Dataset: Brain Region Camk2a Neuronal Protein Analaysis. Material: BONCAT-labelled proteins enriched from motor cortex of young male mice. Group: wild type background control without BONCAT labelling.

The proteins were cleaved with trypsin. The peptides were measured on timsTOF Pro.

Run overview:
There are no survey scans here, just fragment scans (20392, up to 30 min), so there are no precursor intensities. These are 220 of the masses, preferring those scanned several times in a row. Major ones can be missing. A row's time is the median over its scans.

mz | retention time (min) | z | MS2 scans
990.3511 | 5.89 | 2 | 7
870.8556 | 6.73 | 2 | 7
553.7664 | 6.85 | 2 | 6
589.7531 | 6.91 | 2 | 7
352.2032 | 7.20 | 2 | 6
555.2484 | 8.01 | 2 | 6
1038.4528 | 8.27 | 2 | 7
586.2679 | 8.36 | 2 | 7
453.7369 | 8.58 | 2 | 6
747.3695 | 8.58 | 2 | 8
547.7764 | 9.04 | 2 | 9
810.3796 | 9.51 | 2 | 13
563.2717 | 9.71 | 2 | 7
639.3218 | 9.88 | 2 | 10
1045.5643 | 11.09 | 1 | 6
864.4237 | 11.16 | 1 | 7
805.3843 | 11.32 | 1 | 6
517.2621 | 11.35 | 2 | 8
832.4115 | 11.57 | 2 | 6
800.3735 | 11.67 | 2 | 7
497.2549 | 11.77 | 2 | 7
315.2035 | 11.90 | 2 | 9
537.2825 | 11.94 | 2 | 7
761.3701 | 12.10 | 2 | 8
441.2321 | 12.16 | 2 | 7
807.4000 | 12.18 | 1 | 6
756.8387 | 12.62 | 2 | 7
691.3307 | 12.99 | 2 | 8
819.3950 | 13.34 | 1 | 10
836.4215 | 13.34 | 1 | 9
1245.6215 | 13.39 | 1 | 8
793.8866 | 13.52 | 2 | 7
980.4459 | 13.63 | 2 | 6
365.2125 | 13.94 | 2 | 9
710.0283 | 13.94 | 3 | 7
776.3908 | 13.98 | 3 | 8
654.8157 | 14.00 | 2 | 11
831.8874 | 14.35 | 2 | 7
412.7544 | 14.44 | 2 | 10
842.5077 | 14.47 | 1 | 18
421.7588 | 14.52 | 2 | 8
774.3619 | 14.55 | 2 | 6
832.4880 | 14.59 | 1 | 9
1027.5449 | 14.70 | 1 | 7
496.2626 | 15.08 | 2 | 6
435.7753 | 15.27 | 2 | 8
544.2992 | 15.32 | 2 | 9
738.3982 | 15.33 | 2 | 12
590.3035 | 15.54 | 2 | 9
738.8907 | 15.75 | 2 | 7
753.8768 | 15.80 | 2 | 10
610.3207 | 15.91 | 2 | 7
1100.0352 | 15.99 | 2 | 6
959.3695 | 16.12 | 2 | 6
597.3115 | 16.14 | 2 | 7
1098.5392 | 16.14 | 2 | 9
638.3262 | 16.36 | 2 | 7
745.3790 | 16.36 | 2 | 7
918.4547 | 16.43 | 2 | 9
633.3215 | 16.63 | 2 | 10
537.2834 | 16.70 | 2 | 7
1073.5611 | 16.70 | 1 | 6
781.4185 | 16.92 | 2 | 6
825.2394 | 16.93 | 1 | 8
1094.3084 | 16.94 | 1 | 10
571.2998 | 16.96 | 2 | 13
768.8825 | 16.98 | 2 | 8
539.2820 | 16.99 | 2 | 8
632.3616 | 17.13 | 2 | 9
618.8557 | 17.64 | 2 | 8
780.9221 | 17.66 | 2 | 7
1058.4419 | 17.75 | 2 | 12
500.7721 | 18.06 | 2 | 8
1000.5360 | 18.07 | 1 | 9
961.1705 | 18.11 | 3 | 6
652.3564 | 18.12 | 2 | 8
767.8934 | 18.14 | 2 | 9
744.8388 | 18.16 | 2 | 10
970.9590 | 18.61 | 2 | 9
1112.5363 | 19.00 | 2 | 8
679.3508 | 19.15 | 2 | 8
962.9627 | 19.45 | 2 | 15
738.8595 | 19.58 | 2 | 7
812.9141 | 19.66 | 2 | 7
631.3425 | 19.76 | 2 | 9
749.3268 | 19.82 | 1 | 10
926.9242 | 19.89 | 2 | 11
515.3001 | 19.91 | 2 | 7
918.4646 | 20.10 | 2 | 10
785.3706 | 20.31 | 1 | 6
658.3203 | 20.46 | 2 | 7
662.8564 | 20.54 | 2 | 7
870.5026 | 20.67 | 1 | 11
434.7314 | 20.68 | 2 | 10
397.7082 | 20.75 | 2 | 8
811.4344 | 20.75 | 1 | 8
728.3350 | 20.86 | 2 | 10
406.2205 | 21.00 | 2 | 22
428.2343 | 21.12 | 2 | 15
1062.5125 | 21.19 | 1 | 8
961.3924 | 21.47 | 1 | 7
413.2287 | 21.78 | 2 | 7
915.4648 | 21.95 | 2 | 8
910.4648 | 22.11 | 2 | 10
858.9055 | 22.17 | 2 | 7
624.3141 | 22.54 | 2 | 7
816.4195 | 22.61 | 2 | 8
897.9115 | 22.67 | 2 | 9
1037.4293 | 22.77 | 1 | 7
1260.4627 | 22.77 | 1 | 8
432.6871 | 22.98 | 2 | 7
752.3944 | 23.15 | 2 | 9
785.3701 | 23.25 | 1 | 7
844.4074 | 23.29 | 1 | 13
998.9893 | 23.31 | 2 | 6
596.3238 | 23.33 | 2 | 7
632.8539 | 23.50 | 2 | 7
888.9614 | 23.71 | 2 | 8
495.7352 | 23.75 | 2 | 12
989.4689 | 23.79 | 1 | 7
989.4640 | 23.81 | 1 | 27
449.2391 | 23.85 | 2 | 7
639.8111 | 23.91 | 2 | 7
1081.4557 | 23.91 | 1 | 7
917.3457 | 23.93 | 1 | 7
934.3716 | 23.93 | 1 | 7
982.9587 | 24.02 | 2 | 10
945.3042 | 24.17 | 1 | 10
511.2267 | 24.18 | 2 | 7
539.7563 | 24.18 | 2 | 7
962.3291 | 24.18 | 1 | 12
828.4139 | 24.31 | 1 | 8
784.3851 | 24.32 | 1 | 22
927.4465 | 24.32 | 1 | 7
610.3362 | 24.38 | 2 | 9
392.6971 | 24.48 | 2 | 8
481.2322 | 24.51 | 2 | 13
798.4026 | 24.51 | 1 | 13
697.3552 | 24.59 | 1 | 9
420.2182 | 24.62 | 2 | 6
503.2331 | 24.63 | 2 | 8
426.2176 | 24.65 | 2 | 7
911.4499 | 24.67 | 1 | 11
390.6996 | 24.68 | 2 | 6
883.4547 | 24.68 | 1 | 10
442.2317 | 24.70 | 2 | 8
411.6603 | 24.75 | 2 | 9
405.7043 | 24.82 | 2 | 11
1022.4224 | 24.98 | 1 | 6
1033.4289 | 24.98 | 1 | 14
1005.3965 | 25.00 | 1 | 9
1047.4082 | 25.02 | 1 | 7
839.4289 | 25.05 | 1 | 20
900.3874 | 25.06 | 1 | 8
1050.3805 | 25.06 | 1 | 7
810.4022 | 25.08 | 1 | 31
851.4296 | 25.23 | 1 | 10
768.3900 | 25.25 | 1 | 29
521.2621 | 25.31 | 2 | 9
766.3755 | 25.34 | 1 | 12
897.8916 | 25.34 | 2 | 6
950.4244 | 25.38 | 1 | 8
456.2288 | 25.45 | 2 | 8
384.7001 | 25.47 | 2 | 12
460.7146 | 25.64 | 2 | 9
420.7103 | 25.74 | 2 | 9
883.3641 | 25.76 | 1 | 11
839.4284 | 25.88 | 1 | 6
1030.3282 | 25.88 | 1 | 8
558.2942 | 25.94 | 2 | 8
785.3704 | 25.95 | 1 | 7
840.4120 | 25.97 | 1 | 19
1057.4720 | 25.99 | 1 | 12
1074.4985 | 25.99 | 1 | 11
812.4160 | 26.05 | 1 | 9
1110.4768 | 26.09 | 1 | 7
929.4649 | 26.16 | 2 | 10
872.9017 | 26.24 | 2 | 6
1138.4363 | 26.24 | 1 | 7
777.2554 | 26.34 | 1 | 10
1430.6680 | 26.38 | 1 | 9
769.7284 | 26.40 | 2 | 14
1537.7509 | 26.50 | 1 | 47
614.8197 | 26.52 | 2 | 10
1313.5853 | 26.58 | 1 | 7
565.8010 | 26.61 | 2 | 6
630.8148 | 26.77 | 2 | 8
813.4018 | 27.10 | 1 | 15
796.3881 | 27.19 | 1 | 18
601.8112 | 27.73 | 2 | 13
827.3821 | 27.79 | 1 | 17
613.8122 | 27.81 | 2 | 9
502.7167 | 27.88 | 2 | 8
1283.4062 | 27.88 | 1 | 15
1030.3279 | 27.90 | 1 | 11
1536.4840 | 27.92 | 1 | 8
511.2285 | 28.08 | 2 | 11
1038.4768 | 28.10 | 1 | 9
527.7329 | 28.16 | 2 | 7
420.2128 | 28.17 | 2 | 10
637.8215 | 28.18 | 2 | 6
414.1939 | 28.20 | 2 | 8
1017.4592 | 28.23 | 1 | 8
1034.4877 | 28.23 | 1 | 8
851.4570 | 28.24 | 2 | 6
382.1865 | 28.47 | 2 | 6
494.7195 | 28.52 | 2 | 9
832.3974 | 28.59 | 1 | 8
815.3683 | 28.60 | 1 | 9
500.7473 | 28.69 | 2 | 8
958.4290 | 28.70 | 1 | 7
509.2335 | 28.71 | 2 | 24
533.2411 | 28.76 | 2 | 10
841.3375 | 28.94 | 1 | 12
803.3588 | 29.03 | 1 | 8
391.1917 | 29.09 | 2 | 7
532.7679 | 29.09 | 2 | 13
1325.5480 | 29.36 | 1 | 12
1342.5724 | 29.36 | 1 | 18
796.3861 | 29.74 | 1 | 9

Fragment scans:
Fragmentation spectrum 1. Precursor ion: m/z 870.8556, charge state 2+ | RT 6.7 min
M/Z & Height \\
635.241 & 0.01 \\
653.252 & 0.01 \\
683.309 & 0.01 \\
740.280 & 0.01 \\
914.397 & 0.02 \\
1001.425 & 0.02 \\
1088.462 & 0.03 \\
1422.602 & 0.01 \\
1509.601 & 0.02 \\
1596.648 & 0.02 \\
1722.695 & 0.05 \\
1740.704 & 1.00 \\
Peptide: GSSSGGGYSSGSSSYGSGGR
Est. probability: 90%
Protein: Keratin, type II cytoskeletal 2 epidermal (KRT2, P35908, Homo sapiens) (or a close relative), a common contaminant
Labelled peaks:
| m/z | ion |
|---|---|
| 635.241 | b8-H2O |
| 653.252 | b8 |
| 683.309 | y7 |
| 740.280 | b9 |
| 914.397 | y10 |
| 1001.425 | y11 |
| 1088.462 | y12 |
| 1422.602 | y16 |
| 1596.648 | y18 |
| 1740.704 | precursor |

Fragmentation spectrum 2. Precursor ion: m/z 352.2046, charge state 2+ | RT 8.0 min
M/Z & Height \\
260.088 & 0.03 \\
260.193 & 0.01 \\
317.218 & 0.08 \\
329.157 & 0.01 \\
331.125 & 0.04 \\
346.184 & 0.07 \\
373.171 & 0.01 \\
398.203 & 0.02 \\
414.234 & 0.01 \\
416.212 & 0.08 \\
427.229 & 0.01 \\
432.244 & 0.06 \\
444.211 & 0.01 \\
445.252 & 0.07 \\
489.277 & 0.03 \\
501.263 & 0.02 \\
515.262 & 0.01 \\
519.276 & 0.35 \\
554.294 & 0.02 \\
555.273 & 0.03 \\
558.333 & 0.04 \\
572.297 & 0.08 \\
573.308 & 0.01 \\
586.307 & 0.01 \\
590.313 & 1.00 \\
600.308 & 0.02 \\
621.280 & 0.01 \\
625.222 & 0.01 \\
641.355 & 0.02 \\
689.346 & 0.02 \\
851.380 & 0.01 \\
Peptide: IASDGLK
Est. probability: 99%
Protein: Small ribosomal subunit protein eS1 (Rps3a, P97351)
Labelled peaks:
| m/z | ion |
|---|---|
| 260.088 | internal-SDG |
| 260.193 | y2 |
| 317.218 | y3 |
| 331.125 | internal-ASDG |
| 373.171 | internal-SDGL |
| 414.234 | y4-H2O |
| 416.212 | a5 |
| 432.244 | y4 |
| 444.211 | b5 |
| 501.263 | y5-H2O |
| 519.276 | y5 |
| 572.297 | y6-H2O |
| 590.313 | y6 |

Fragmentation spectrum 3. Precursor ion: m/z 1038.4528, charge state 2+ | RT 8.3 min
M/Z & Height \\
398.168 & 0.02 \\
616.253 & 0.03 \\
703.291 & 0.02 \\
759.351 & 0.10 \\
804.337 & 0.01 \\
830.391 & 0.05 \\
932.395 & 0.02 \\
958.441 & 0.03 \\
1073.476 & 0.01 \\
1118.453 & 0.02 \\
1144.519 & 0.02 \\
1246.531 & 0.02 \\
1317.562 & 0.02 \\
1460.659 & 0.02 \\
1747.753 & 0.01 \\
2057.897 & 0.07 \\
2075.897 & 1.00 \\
Peptide: AGEASAESTGAADGAAPEEGEAK
Est. probability: 90%
Protein: Brain acid soluble protein 1 (Basp1, Q91XV3)
Labelled peaks:
| m/z | ion |
|---|---|
| 398.168 | b5-H2O |
| 616.253 | b7 |
| 703.291 | b8 |
| 759.351 | y7 |
| 804.337 | b9 |
| 830.391 | y8 |
| 932.395 | b11 |
| 958.441 | y10 |
| 1073.476 | y11 |
| 1118.453 | b13 |
| 1144.519 | y12 |
| 1246.531 | b15 |
| 1317.562 | b16 |
| 1460.659 | y16 |
| 1747.753 | y19 |
| 2075.897 | precursor |

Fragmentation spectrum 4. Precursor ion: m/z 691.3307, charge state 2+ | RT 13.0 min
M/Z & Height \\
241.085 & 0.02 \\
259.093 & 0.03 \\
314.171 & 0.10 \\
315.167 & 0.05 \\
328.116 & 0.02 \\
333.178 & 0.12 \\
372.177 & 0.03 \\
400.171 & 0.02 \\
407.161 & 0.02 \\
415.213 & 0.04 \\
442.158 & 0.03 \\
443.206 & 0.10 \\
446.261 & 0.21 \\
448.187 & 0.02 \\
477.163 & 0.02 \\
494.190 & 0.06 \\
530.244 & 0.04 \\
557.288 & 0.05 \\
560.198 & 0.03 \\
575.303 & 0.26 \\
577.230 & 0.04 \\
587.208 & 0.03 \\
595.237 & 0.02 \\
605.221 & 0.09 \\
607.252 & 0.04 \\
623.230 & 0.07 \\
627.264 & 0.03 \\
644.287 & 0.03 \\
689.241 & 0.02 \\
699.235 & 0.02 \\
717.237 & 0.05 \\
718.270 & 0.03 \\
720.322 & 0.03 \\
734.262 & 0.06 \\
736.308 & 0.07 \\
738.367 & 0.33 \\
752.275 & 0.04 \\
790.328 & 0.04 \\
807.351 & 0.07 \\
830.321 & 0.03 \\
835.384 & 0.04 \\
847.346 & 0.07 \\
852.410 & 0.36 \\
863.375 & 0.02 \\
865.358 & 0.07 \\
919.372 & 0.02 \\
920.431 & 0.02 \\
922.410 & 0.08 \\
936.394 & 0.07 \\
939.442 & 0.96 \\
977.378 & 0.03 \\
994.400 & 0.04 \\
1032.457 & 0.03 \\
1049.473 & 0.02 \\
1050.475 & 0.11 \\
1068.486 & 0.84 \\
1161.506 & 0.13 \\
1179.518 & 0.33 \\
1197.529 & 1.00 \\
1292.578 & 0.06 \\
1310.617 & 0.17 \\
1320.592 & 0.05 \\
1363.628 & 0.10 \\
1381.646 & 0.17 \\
Peptide: ALEESNYELEGK
Est. probability: 99%
Protein: Keratin, type I cytoskeletal 10 (KRT10, P13645, Homo sapiens) (or a close relative), a common contaminant
Labelled peaks:
| m/z | ion |
|---|---|
| 259.093 | internal-EE |
| 314.171 | b3 |
| 315.167 | y3-H2O |
| 333.178 | y3 |
| 372.177 | internal-LEE |
| 446.261 | y4 |
| 494.190 | internal-ESNY |
| 530.244 | b5 |
| 557.288 | y5-H2O |
| 575.303 | y5 |
| 627.264 | b6-NH3 |
| 644.287 | b6 |
| 738.367 | y6 |
| 790.328 | b7-NH3 |
| 807.351 | b7 |
| 835.384 | y7-NH3 |
| 852.410 | y7 |
| 919.372 | b8-NH3 |
| 922.410 | y8-NH3 |
| 936.394 | b8 |
| 939.442 | y8 |
| 1032.457 | b9-NH3 |
| 1049.473 | b9 |
| 1050.475 | y9-H2O |
| 1068.486 | y9 |
| 1179.518 | y10-H2O |
| 1197.529 | y10 |
| 1310.617 | y11 |
| 1381.646 | precursor |

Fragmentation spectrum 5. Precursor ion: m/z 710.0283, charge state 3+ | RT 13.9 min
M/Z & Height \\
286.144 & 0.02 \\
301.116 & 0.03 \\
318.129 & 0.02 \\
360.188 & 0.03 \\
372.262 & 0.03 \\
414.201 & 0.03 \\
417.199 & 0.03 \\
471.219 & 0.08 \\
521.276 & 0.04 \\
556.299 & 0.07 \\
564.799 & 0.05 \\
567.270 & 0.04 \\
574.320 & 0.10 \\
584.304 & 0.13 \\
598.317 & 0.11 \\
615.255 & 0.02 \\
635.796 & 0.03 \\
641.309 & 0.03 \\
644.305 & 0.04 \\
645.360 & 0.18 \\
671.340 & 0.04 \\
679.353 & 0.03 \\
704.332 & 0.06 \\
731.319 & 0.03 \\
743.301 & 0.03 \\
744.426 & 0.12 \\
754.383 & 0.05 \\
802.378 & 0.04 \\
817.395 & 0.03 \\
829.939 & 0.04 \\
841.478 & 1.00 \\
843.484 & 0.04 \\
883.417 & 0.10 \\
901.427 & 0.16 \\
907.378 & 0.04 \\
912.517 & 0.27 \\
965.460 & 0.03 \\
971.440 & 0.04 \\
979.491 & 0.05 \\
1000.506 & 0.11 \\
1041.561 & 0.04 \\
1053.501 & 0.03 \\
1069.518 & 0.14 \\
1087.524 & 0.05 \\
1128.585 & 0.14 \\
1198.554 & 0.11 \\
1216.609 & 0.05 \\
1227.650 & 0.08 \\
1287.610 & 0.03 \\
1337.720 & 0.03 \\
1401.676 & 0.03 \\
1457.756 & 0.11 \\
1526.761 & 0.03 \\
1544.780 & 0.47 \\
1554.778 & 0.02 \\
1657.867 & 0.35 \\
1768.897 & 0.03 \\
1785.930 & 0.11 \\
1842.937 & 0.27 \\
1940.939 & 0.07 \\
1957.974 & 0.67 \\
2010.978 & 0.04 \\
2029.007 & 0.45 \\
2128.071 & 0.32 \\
Peptide: VADGQISTEVSEAPVASDKPK
Est. probability: 99%
Protein: Sodium- and chloride-dependent GABA transporter 1 (Slc6a1, P31648)
Labelled peaks:
| m/z | ion |
|---|---|
| 286.144 | b3 |
| 301.116 | internal-DGQ |
| 318.129 | internal-STE |
| 372.262 | y3 |
| 414.201 | internal-DGQI |
| 417.199 | internal-STEV |
| 471.219 | b5 |
| 521.276 | y10++ |
| 564.799 | y11++ |
| 567.270 | b6-NH3 |
| 574.320 | y5 |
| 584.304 | b6 |
| 598.317 | internal-PVASDK |
| 645.360 | y6 |
| 671.340 | b7 |
| 744.426 | y7 |
| 754.383 | b8-H2O |
| 841.478 | y8 |
| 883.417 | b9-H2O |
| 901.427 | b9 |
| 912.517 | y9 |
| 979.491 | y19++ |
| 1000.506 | b10 |
| 1041.561 | y10 |
| 1069.518 | b11-H2O |
| 1087.524 | b11 |
| 1128.585 | y11 |
| 1198.554 | b12-H2O |
| 1227.650 | y12 |
| 1287.610 | b13 |
| 1457.756 | y14 |
| 1526.761 | y15-H2O |
| 1544.780 | y15 |
| 1554.778 | b16 |
| 1657.867 | y16 |
| 1768.897 | y17-NH3 |
| 1785.930 | y17 |
| 1842.937 | y18 |
| 1940.939 | y19-NH3 |
| 1957.974 | y19 |
| 2010.978 | y20-H2O |
| 2029.007 | y20 |
| 2128.071 | precursor |

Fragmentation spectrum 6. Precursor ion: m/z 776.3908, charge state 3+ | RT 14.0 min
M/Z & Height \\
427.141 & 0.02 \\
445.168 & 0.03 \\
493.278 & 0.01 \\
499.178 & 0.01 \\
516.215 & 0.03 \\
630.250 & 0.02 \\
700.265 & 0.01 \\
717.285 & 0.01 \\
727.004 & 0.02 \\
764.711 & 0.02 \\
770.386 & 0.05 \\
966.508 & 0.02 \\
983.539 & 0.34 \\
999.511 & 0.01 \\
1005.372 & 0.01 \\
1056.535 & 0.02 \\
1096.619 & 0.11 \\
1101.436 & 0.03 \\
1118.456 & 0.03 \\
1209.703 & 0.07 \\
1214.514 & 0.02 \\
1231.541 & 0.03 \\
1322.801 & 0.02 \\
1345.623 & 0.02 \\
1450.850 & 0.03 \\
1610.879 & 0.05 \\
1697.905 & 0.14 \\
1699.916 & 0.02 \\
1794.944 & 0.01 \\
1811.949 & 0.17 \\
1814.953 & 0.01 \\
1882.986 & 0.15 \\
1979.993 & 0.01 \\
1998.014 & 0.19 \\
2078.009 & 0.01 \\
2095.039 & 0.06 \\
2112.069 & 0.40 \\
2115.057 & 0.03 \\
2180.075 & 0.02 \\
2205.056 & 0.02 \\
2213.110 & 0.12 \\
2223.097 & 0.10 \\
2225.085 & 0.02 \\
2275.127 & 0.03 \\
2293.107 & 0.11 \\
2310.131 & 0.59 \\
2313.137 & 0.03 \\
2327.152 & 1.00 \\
Peptide: NTNDANSC(cam)QIIIPQNQVNRK
Est. probability: 99%
Protein: Rab GDP dissociation inhibitor beta (Gdi2, Q61598) (or a close relative)
Labelled peaks:
| m/z | ion |
|---|---|
| 445.168 | b4 |
| 499.178 | b5-NH3 |
| 516.215 | b5 |
| 630.250 | b6 |
| 700.265 | b7-NH3 |
| 717.285 | b7 |
| 770.386 | precursor-H2O+++ |
| 966.508 | y8-NH3 |
| 983.539 | y8 |
| 999.511 | y17++ |
| 1005.372 | b9 |
| 1056.535 | y18++ |
| 1096.619 | y9 |
| 1101.436 | b10-NH3 |
| 1118.456 | b10 |
| 1209.703 | y10 |
| 1214.514 | b11-NH3 |
| 1231.541 | b11 |
| 1322.801 | y11 |
| 1450.850 | y12 |
| 1610.879 | y13 |
| 1697.905 | y14 |
| 1794.944 | y15-NH3 |
| 1811.949 | y15 |
| 1882.986 | y16 |
| 1979.993 | y17-H2O |
| 1998.014 | y17 |
| 2095.039 | y18-NH3 |
| 2112.069 | y18 |
| 2213.110 | y19 |
| 2327.152 | precursor |

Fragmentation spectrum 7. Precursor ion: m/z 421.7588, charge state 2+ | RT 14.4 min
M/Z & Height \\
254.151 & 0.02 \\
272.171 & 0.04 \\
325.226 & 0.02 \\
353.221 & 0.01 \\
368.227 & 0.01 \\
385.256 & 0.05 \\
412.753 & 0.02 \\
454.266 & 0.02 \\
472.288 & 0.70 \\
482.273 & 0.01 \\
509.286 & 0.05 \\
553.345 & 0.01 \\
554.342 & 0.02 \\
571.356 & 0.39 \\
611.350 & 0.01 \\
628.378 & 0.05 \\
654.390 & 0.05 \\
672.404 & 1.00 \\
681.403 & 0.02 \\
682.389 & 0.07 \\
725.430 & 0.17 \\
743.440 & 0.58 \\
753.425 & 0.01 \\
Peptide: VATVSLPR
Est. probability: 99%
Protein: Trypsin (P00761, Sus scrofa), a common contaminant
Labelled peaks:
| m/z | ion |
|---|---|
| 254.151 | b3-H2O |
| 272.171 | y2 |
| 353.221 | b4-H2O |
| 368.227 | y3-NH3 |
| 385.256 | y3 |
| 412.753 | precursor-H2O++ |
| 472.288 | y4 |
| 654.390 | y6-H2O |
| 672.404 | y6 |
| 725.430 | y7-H2O |
| 743.440 | y7 |

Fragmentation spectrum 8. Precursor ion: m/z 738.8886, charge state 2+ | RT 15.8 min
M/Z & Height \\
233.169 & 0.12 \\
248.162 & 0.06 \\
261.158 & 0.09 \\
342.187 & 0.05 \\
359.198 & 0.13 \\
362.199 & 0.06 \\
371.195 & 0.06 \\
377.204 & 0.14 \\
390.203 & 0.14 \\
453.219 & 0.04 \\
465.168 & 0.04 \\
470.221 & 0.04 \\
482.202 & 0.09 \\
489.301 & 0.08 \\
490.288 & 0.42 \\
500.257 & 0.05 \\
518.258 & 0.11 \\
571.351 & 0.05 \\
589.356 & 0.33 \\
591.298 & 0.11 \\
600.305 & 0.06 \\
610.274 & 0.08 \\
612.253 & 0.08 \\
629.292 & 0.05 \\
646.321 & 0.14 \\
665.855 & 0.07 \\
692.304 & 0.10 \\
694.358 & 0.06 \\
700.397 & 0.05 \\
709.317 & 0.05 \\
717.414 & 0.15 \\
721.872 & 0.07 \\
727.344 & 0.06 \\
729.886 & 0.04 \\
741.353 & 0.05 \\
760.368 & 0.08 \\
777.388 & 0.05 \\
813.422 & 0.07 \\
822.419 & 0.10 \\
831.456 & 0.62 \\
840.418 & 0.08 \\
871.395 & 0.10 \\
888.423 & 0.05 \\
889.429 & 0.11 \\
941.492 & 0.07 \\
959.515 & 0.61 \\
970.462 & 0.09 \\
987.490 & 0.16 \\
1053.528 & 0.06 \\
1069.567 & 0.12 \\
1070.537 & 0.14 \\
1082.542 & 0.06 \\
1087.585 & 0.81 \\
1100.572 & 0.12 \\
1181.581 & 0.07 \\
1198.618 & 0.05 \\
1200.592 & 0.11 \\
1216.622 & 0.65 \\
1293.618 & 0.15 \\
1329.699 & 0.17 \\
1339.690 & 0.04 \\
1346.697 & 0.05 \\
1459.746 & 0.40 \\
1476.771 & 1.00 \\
Peptide: FLEQQNQVLETK
Est. probability: 99%
Protein: Keratin, type II cytoskeletal 72 (Krt72, Q6IME9) (or a close relative), a common contaminant
Labelled peaks:
| m/z | ion |
|---|---|
| 233.169 | a2 |
| 248.162 | y2 |
| 261.158 | b2 |
| 359.198 | y3-H2O |
| 371.195 | internal-LEQ |
| 377.204 | y3 |
| 390.203 | b3 |
| 490.288 | y4 |
| 500.257 | b4-H2O |
| 518.258 | b4 |
| 571.351 | y5-H2O |
| 589.356 | y5 |
| 600.305 | y10-NH3++ |
| 629.292 | b5-NH3 |
| 646.321 | b5 |
| 700.397 | y6-NH3 |
| 717.414 | y6 |
| 729.886 | precursor-H2O++ |
| 760.368 | b6 |
| 831.456 | y7 |
| 871.395 | b7-NH3 |
| 888.423 | b7 |
| 959.515 | y8 |
| 970.462 | b8-NH3 |
| 987.490 | b8 |
| 1069.567 | y9-H2O |
| 1070.537 | y9-NH3 |
| 1087.585 | y9 |
| 1100.572 | b9 |
| 1198.618 | y10-H2O |
| 1216.622 | y10 |
| 1329.699 | y11 |
| 1476.771 | precursor |

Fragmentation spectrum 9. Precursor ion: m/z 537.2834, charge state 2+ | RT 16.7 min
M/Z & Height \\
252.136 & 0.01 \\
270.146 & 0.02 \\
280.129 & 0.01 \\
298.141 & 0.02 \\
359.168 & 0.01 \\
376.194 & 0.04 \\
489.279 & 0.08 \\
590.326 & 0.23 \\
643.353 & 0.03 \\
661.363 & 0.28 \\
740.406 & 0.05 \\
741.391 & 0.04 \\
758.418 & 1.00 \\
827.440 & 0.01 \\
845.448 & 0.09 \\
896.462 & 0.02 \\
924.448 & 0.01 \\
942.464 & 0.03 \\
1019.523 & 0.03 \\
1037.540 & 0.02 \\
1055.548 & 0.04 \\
Peptide: LDSPSRSPSK
Est. probability: 90%
Protein: Phospholipid transfer protein C2CD2L (C2cd2l, Q80X80)
Labelled peaks:
| m/z | ion |
|---|---|
| 298.141 | b3-H2O |
| 643.353 | y6-H2O |
| 661.363 | y6 |
| 740.406 | y7-H2O |
| 741.391 | y7-NH3 |
| 758.418 | y7 |
| 827.440 | y8-H2O |
| 845.448 | y8 |
| 942.464 | y9-H2O |

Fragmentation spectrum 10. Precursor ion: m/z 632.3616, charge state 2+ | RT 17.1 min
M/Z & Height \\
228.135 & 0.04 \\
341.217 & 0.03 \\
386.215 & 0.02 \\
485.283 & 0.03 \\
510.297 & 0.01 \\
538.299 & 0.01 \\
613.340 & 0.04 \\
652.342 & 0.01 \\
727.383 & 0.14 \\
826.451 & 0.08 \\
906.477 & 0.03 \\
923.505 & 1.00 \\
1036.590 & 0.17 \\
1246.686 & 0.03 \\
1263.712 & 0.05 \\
Peptide: LNIPVNQVNPR
Est. probability: 99%
Protein: Sodium/potassium-transporting ATPase subunit alpha-1 (Atp1a1, Q8VDN2)
Labelled peaks:
| m/z | ion |
|---|---|
| 228.135 | b2 |
| 341.217 | b3 |
| 386.215 | y3 |
| 485.283 | y4 |
| 538.299 | internal-PVNQV |
| 613.340 | y5 |
| 652.342 | internal-PVNQVN |
| 727.383 | y6 |
| 826.451 | y7 |
| 906.477 | y8-NH3 |
| 923.505 | y8 |
| 1036.590 | y9 |
| 1263.712 | precursor |

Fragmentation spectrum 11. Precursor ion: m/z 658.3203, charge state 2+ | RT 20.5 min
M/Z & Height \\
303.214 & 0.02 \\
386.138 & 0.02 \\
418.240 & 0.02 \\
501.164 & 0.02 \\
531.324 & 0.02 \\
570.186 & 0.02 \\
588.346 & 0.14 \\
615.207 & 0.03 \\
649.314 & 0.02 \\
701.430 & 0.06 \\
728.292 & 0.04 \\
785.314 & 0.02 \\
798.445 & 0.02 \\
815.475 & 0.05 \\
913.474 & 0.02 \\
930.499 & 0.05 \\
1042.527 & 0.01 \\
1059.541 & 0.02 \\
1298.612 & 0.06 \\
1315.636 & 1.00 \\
Peptide: C(pyrocam)LEDNLGIDKR
Est. probability: 75%
Protein: Excitatory amino acid transporter 2 (Slc1a2, P43006), if the peptide is right
Labelled peaks:
| m/z | ion |
|---|---|
| 303.214 | y2 |
| 386.138 | b3 |
| 418.240 | y3 |
| 501.164 | b4 |
| 531.324 | y4 |
| 588.346 | y5 |
| 615.207 | b5 |
| 649.314 | precursor-H2O++ |
| 701.430 | y6 |
| 728.292 | b6 |
| 785.314 | b7 |
| 798.445 | y7-NH3 |
| 815.475 | y7 |
| 913.474 | y8-NH3 |
| 930.499 | y8 |
| 1059.541 | y9 |
| 1315.636 | precursor |

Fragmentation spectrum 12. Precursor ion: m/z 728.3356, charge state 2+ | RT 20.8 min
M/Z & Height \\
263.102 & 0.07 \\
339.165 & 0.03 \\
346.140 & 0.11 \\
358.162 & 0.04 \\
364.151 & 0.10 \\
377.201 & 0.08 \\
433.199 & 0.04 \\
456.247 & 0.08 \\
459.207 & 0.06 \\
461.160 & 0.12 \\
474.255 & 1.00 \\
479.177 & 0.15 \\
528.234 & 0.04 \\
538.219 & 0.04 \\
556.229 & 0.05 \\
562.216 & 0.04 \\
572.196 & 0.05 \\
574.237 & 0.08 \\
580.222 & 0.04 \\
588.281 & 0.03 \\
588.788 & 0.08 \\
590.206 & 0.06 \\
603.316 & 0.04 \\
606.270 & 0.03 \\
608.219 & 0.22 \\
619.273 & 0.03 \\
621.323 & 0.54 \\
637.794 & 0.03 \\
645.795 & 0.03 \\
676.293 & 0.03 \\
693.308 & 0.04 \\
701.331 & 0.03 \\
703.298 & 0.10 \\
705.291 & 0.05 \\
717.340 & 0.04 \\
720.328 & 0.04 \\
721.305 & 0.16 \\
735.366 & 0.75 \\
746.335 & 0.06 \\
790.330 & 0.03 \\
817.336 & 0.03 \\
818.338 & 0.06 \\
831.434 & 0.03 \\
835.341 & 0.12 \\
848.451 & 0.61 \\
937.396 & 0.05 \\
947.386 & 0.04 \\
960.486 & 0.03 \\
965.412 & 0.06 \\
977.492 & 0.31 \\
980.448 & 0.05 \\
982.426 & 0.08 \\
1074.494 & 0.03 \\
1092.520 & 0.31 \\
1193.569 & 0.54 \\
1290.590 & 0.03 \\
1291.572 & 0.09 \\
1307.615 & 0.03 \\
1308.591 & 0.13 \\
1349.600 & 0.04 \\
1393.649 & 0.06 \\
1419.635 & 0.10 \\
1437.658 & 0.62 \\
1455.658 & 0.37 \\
Peptide: FDTDELNFPTEK
Est. probability: 99%
Protein: Sodium/potassium-transporting ATPase subunit alpha-2 (Atp1a2, Q6PIE5)
Labelled peaks:
| m/z | ion |
|---|---|
| 263.102 | b2 |
| 346.140 | b3-H2O |
| 358.162 | internal-DEL |
| 364.151 | b3 |
| 377.201 | y3 |
| 456.247 | y4-H2O |
| 459.207 | internal-TDEL |
| 474.255 | y4 |
| 479.177 | b4 |
| 580.222 | a5 |
| 588.281 | y10-H2O++ |
| 590.206 | b5-H2O |
| 603.316 | y5-H2O |
| 608.219 | b5 |
| 621.323 | y5 |
| 645.795 | y11-H2O++ |
| 693.308 | a6 |
| 703.298 | b6-H2O |
| 721.305 | b6 |
| 735.366 | y6 |
| 817.336 | b7-H2O |
| 835.341 | b7 |
| 848.451 | y7 |
| 977.492 | y8 |
| 1092.520 | y9 |
| 1193.569 | y10 |
| 1290.590 | y11-H2O |
| 1308.591 | y11 |
| 1455.658 | precursor |

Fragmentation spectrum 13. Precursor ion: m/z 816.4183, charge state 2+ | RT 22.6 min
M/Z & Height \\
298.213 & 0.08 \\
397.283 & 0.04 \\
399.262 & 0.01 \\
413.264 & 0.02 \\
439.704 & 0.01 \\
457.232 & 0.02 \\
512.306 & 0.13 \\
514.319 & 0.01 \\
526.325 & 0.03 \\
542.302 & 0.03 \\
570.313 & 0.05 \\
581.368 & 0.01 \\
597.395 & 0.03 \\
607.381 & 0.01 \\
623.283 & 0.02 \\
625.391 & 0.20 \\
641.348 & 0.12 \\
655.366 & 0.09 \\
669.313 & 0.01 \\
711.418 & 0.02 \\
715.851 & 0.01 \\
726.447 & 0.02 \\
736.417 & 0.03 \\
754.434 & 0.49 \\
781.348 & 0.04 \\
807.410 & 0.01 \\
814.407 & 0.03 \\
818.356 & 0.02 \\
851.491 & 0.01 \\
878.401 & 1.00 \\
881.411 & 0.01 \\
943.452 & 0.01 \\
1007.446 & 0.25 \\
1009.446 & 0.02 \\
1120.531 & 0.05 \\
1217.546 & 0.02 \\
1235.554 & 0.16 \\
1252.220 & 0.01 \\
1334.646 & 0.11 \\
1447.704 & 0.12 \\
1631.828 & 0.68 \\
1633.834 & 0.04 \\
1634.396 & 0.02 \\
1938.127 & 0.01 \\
Peptide: AILVDLEPGTM(ox)DSVR
Est. probability: 99%
Protein: Tubulin beta-2A chain (Tubb2a, Q7TMM9) (or a close relative)
Labelled peaks:
| m/z | ion |
|---|---|
| 298.213 | b3 |
| 397.283 | b4 |
| 439.704 | y8++ |
| 457.232 | internal-VDLE |
| 512.306 | b5 |
| 597.395 | a6 |
| 607.381 | b6-H2O |
| 623.283 | y5 |
| 625.391 | b6 |
| 715.851 | y13-NH3++ |
| 736.417 | b7-H2O |
| 754.434 | b7 |
| 781.348 | y7 |
| 807.410 | precursor-H2O++ |
| 814.407 | y8-CH4SO |
| 851.491 | b8 |
| 878.401 | y8 |
| 943.452 | y9-CH4SO |
| 1007.446 | y9 |
| 1120.531 | y10 |
| 1217.546 | y11-H2O |
| 1235.554 | y11 |
| 1334.646 | y12 |
| 1447.704 | y13 |
| 1631.828 | precursor |

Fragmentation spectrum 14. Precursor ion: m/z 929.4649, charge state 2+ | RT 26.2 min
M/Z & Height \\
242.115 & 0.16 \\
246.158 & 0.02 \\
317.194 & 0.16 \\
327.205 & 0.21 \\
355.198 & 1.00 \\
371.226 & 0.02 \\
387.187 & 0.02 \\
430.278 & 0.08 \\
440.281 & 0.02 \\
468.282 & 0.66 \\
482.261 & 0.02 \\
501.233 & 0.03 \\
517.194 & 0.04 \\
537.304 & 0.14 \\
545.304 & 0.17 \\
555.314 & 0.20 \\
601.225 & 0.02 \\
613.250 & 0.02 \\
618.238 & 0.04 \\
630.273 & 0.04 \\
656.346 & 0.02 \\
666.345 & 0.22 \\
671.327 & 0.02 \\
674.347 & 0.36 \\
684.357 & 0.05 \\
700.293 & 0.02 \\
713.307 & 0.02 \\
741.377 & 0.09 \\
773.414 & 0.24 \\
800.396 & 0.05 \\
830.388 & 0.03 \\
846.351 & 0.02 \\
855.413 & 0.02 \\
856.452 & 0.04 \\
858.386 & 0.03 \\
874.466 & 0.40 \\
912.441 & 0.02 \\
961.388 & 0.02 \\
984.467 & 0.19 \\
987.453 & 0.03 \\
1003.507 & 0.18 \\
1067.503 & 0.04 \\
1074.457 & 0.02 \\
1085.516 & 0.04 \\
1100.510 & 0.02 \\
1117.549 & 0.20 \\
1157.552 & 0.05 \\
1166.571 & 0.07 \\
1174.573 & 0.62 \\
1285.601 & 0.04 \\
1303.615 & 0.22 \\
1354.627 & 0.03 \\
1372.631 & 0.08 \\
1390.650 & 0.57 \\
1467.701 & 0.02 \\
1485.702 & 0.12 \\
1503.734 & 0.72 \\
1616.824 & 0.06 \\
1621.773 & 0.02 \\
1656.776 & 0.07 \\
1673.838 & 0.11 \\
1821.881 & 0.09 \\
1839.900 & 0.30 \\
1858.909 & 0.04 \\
Peptide: (fo)-GVGIISEGNETVEDIAAR
Est. probability: 90%
Protein: Sodium/potassium-transporting ATPase subunit alpha-3 (Atp1a3, Q6PIC6) (or a close relative)
Labelled peaks:
| m/z | ion |
|---|---|
| 242.115 | b3 |
| 246.158 | y2 |
| 317.194 | y3 |
| 327.205 | a4 |
| 355.198 | b4 |
| 387.187 | internal-ISEG |
| 430.278 | y4 |
| 468.282 | b5 |
| 537.304 | b6-H2O |
| 545.304 | y5 |
| 555.314 | b6 |
| 666.345 | b7-H2O |
| 674.347 | y6 |
| 684.357 | b7 |
| 741.377 | b8 |
| 773.414 | y7 |
| 800.396 | y15-NH3++ |
| 855.413 | b9 |
| 856.452 | y8-H2O |
| 874.466 | y8 |
| 984.467 | b10 |
| 1003.507 | y9 |
| 1067.503 | b11-H2O |
| 1085.516 | b11 |
| 1117.549 | y10 |
| 1157.552 | y11-NH3 |
| 1166.571 | b12-H2O |
| 1174.573 | y11 |
| 1285.601 | y12-H2O |
| 1303.615 | y12 |
| 1372.631 | y13-H2O |
| 1390.650 | y13 |
| 1503.734 | y14 |
| 1616.824 | y15 |
| 1673.838 | y16 |

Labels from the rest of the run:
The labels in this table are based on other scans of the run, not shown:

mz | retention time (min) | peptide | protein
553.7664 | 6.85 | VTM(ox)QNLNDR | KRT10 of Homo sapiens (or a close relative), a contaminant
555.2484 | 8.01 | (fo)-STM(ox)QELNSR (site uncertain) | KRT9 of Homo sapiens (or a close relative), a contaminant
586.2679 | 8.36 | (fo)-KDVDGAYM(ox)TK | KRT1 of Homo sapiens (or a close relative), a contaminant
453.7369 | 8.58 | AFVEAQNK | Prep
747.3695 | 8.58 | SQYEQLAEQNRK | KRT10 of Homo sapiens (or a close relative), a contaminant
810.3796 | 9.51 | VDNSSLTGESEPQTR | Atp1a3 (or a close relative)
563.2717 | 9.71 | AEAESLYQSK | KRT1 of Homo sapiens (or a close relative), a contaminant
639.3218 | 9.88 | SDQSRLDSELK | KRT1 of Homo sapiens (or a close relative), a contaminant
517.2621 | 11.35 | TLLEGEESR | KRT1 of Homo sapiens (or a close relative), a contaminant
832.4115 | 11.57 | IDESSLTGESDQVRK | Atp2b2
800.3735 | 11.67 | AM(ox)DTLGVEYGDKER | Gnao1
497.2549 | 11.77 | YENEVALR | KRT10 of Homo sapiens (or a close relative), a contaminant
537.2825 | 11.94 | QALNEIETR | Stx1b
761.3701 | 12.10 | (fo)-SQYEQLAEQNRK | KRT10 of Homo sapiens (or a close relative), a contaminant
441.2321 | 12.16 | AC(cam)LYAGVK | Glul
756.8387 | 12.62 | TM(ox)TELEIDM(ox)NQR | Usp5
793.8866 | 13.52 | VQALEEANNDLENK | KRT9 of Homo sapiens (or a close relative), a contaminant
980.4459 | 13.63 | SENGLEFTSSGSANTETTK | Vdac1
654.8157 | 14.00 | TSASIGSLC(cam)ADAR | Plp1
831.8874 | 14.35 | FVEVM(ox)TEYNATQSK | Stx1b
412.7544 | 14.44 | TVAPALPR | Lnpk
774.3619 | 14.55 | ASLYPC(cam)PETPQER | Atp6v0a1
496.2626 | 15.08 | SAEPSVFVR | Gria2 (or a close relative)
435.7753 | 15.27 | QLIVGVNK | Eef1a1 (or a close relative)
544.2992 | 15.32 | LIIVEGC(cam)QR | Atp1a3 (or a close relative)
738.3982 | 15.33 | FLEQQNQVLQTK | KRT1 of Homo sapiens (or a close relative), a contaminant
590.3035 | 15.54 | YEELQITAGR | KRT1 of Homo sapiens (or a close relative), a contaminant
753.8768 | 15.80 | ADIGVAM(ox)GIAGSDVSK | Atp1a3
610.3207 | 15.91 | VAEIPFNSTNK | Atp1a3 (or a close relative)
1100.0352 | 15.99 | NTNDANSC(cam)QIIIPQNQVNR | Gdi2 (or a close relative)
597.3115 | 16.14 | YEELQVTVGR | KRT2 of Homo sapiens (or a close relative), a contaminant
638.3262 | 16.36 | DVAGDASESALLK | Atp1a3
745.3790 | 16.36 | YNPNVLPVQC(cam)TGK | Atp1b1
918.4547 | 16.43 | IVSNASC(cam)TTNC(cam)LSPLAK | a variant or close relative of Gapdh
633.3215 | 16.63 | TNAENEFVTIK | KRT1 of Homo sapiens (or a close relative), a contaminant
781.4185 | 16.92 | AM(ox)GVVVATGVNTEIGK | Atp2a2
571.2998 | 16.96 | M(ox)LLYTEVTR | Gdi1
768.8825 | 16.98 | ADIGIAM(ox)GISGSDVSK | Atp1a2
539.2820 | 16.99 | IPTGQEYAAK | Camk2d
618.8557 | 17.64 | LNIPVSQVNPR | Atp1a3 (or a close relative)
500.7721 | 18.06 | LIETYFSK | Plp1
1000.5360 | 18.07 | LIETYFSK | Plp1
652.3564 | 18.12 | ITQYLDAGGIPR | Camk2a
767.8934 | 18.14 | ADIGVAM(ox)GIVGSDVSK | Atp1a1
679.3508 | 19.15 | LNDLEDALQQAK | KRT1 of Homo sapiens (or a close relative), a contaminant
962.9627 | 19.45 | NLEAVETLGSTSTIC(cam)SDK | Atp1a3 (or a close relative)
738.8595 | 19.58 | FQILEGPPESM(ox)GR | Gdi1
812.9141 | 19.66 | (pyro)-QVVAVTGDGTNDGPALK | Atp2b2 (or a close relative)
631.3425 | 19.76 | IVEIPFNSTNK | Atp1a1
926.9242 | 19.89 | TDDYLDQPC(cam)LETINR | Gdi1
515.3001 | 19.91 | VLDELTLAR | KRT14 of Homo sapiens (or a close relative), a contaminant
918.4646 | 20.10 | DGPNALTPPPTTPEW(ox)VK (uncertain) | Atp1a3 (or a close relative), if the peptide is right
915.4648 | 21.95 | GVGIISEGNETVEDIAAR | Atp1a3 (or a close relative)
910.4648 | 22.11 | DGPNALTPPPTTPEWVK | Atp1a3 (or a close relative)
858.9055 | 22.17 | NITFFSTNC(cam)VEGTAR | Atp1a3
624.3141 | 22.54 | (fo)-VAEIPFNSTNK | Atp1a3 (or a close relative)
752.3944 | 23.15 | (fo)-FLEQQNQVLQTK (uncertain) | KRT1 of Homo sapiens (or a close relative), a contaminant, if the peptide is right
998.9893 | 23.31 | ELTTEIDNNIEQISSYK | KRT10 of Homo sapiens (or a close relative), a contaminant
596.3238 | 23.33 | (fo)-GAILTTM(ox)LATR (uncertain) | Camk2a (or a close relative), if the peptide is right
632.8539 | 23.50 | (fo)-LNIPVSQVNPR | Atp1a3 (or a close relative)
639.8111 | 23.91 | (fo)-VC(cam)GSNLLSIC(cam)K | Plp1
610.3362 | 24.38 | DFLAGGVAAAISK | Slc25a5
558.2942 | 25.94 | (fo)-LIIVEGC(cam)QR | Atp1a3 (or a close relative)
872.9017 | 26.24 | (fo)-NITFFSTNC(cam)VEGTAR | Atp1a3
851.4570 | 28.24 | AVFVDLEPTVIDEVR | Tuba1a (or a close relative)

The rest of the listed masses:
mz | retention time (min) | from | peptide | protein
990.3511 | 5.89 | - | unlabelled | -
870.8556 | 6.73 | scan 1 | GSSSGGGYSSGSSSYGSGGR | KRT2 of Homo sapiens (or a close relative), a contaminant
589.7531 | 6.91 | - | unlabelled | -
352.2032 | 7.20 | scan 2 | IASDGLK | Rps3a
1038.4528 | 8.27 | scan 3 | AGEASAESTGAADGAAPEEGEAK | Basp1
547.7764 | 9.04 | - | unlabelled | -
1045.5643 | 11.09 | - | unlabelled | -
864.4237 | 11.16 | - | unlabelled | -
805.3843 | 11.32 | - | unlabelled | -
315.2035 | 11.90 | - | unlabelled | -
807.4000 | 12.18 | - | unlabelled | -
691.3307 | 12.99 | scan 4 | ALEESNYELEGK | KRT10 of Homo sapiens (or a close relative), a contaminant
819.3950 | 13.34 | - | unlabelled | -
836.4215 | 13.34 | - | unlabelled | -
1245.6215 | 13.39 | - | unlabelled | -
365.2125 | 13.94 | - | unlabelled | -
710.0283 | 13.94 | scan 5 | VADGQISTEVSEAPVASDKPK | Slc6a1
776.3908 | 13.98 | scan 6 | NTNDANSC(cam)QIIIPQNQVNRK | Gdi2 (or a close relative)
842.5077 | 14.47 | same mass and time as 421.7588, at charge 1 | VATVSLPR | Trypsin (P00761) of Sus scrofa, a contaminant
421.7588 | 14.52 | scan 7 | VATVSLPR | Trypsin (P00761) of Sus scrofa, a contaminant
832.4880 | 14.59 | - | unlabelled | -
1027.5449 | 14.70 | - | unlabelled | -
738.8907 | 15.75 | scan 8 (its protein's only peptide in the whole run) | FLEQQNQVLETK | Krt72 (or a close relative), a contaminant (rests on one peptide)
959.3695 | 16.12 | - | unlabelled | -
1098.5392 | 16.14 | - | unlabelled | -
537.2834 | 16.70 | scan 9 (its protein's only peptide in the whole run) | LDSPSRSPSK | C2cd2l (rests on one peptide)
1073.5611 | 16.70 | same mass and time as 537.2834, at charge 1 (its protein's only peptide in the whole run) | LDSPSRSPSK | C2cd2l (rests on one peptide)
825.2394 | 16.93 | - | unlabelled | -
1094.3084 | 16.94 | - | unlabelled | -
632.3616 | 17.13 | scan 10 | LNIPVNQVNPR | Atp1a1
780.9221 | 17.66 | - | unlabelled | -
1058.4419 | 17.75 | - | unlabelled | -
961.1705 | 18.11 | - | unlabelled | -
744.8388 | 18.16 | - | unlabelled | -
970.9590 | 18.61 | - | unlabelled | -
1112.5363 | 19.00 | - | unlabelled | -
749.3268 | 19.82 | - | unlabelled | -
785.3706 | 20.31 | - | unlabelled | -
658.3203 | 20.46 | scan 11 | C(pyrocam)LEDNLGIDKR (uncertain) | Slc1a2, if the peptide is right
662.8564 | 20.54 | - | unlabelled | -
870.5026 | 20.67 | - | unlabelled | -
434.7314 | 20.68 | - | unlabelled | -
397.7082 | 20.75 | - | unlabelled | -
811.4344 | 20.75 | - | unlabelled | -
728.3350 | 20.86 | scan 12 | FDTDELNFPTEK | Atp1a2
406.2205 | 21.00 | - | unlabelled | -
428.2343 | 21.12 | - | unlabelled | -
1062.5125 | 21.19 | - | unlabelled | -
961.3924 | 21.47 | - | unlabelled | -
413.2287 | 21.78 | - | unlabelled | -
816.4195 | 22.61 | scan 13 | AILVDLEPGTM(ox)DSVR | Tubb2a (or a close relative)
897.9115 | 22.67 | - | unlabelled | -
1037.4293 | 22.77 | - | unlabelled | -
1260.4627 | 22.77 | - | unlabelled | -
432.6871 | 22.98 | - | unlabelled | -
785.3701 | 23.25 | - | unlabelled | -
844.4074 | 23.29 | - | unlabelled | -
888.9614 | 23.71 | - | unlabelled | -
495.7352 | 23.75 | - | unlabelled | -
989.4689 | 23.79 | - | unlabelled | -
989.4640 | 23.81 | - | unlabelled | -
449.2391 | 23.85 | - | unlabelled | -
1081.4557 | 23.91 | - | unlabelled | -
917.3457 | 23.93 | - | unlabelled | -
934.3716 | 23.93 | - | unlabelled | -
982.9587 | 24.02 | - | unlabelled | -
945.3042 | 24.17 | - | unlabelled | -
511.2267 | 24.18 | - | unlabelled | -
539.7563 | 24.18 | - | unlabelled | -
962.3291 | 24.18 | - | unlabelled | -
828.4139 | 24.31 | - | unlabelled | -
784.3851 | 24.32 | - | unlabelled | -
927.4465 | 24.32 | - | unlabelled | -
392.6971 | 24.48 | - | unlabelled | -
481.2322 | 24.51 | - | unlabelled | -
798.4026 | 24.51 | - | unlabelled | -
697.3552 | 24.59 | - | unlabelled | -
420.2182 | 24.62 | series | probably a PEG-type polymer or detergent, one of a series 44.026 Da apart in neutral mass | -
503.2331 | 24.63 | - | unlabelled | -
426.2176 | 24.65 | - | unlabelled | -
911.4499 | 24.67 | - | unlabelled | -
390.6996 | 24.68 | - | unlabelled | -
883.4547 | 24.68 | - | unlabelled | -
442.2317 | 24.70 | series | probably a PEG-type polymer or detergent, one of a series 44.026 Da apart in neutral mass | -
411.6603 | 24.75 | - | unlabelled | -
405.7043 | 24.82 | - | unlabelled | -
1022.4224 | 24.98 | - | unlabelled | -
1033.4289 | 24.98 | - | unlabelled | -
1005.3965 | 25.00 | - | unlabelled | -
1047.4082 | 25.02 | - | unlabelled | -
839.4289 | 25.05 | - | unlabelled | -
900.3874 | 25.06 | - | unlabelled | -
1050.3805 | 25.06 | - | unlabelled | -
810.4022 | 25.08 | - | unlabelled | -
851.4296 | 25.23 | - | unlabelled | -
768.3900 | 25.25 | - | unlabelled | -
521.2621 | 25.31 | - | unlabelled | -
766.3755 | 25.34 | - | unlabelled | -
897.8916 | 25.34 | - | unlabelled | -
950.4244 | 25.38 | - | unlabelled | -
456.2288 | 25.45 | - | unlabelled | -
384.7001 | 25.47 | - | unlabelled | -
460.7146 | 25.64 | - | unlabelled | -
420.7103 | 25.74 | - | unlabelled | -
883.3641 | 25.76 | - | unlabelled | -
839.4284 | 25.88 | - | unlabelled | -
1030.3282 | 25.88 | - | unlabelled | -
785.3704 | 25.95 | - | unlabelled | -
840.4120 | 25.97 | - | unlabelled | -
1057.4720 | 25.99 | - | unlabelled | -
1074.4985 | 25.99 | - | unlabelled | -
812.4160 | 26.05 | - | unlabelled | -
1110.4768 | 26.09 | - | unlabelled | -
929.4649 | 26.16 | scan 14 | (fo)-GVGIISEGNETVEDIAAR | Atp1a3 (or a close relative)
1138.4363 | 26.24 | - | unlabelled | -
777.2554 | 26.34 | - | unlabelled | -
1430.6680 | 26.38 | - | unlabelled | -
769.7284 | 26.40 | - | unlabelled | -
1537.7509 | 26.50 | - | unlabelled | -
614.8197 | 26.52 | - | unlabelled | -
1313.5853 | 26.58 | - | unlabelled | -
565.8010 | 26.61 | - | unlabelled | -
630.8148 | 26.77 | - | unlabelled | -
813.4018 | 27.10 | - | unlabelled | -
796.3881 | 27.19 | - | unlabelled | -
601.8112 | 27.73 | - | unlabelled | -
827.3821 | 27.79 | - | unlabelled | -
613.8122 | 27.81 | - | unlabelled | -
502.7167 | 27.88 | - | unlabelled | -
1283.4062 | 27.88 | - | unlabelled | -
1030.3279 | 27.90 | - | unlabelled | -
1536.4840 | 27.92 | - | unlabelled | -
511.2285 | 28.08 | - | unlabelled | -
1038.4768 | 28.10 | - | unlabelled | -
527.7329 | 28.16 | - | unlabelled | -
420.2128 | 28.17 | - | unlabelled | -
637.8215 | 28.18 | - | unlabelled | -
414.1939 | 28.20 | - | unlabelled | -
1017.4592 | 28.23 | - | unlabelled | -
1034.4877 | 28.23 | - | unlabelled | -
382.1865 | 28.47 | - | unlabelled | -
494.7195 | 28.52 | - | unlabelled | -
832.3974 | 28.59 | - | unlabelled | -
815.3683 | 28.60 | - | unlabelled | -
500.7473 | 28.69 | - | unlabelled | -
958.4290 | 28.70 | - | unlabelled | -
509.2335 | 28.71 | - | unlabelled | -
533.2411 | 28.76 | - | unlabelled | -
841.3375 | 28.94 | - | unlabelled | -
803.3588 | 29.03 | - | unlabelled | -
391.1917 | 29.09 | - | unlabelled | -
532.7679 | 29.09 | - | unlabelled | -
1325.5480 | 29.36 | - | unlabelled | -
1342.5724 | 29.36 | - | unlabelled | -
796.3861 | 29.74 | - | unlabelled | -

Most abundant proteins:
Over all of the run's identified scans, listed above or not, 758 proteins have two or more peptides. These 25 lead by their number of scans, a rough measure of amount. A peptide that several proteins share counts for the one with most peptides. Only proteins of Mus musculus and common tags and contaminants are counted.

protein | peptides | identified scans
Sodium/potassium-transporting ATPase subunit alpha-3 (Atp1a3, Q6PIC6) | 57 | 310
Keratin, type II cytoskeletal 1 (KRT1, P04264, Homo sapiens), a common contaminant | 56 | 216
Keratin, type I cytoskeletal 10 (KRT10, P13645, Homo sapiens), a common contaminant | 29 | 132
Plasma membrane calcium-transporting ATPase 2 (Atp2b2, Q9R0K7) | 37 | 104
Keratin, type I cytoskeletal 9 (KRT9, P35527, Homo sapiens), a common contaminant | 31 | 102
Sodium/potassium-transporting ATPase subunit alpha-1 (Atp1a1, Q8VDN2) | 24 | 97
Keratin, type II cytoskeletal 2 epidermal (KRT2, P35908, Homo sapiens), a common contaminant | 39 | 96
Hexokinase-1 (Hk1, P17710) | 35 | 78
Rab GDP dissociation inhibitor alpha (Gdi1, P50396) | 16 | 70
Myelin proteolipid protein (Plp1, P60202) | 11 | 66
Trypsin (P00761, Sus scrofa), a common contaminant | 20 | 65
ATP synthase F(1) complex subunit alpha, mitochondrial (Atp5f1a, Q03265) | 27 | 63
Actin, cytoplasmic 2 (Actg1, P63260) | 19 | 63
Rab GDP dissociation inhibitor beta (Gdi2, Q61598) | 18 | 62
Unconventional myosin-Va (Myo5a, Q99104) | 46 | 61
Sodium/potassium-transporting ATPase subunit alpha-2 (Atp1a2, Q6PIE5) | 23 | 61
Spectrin alpha chain, non-erythrocytic 1 (Sptan1, P16546) | 40 | 58
Ankyrin-2 (Ank2, Q8C8R3) | 39 | 58
Sarcoplasmic/endoplasmic reticulum calcium ATPase 2 (Atp2a2, O55143) | 27 | 58
Guanine nucleotide-binding protein G(o) subunit alpha (Gnao1, P18872) | 20 | 58
Spectrin beta chain, non-erythrocytic 1 (Sptbn1, Q62261) | 42 | 55
Calcium/calmodulin-dependent protein kinase type II subunit alpha (Camk2a, P11798) | 19 | 52
480-kDa ankyrinG (Ank3, W6PPR4) | 36 | 50
Clathrin heavy chain 1 (Cltc, Q68FD5) | 31 | 48
Syntaxin-binding protein 1 (Stxbp1, O08599) | 23 | 48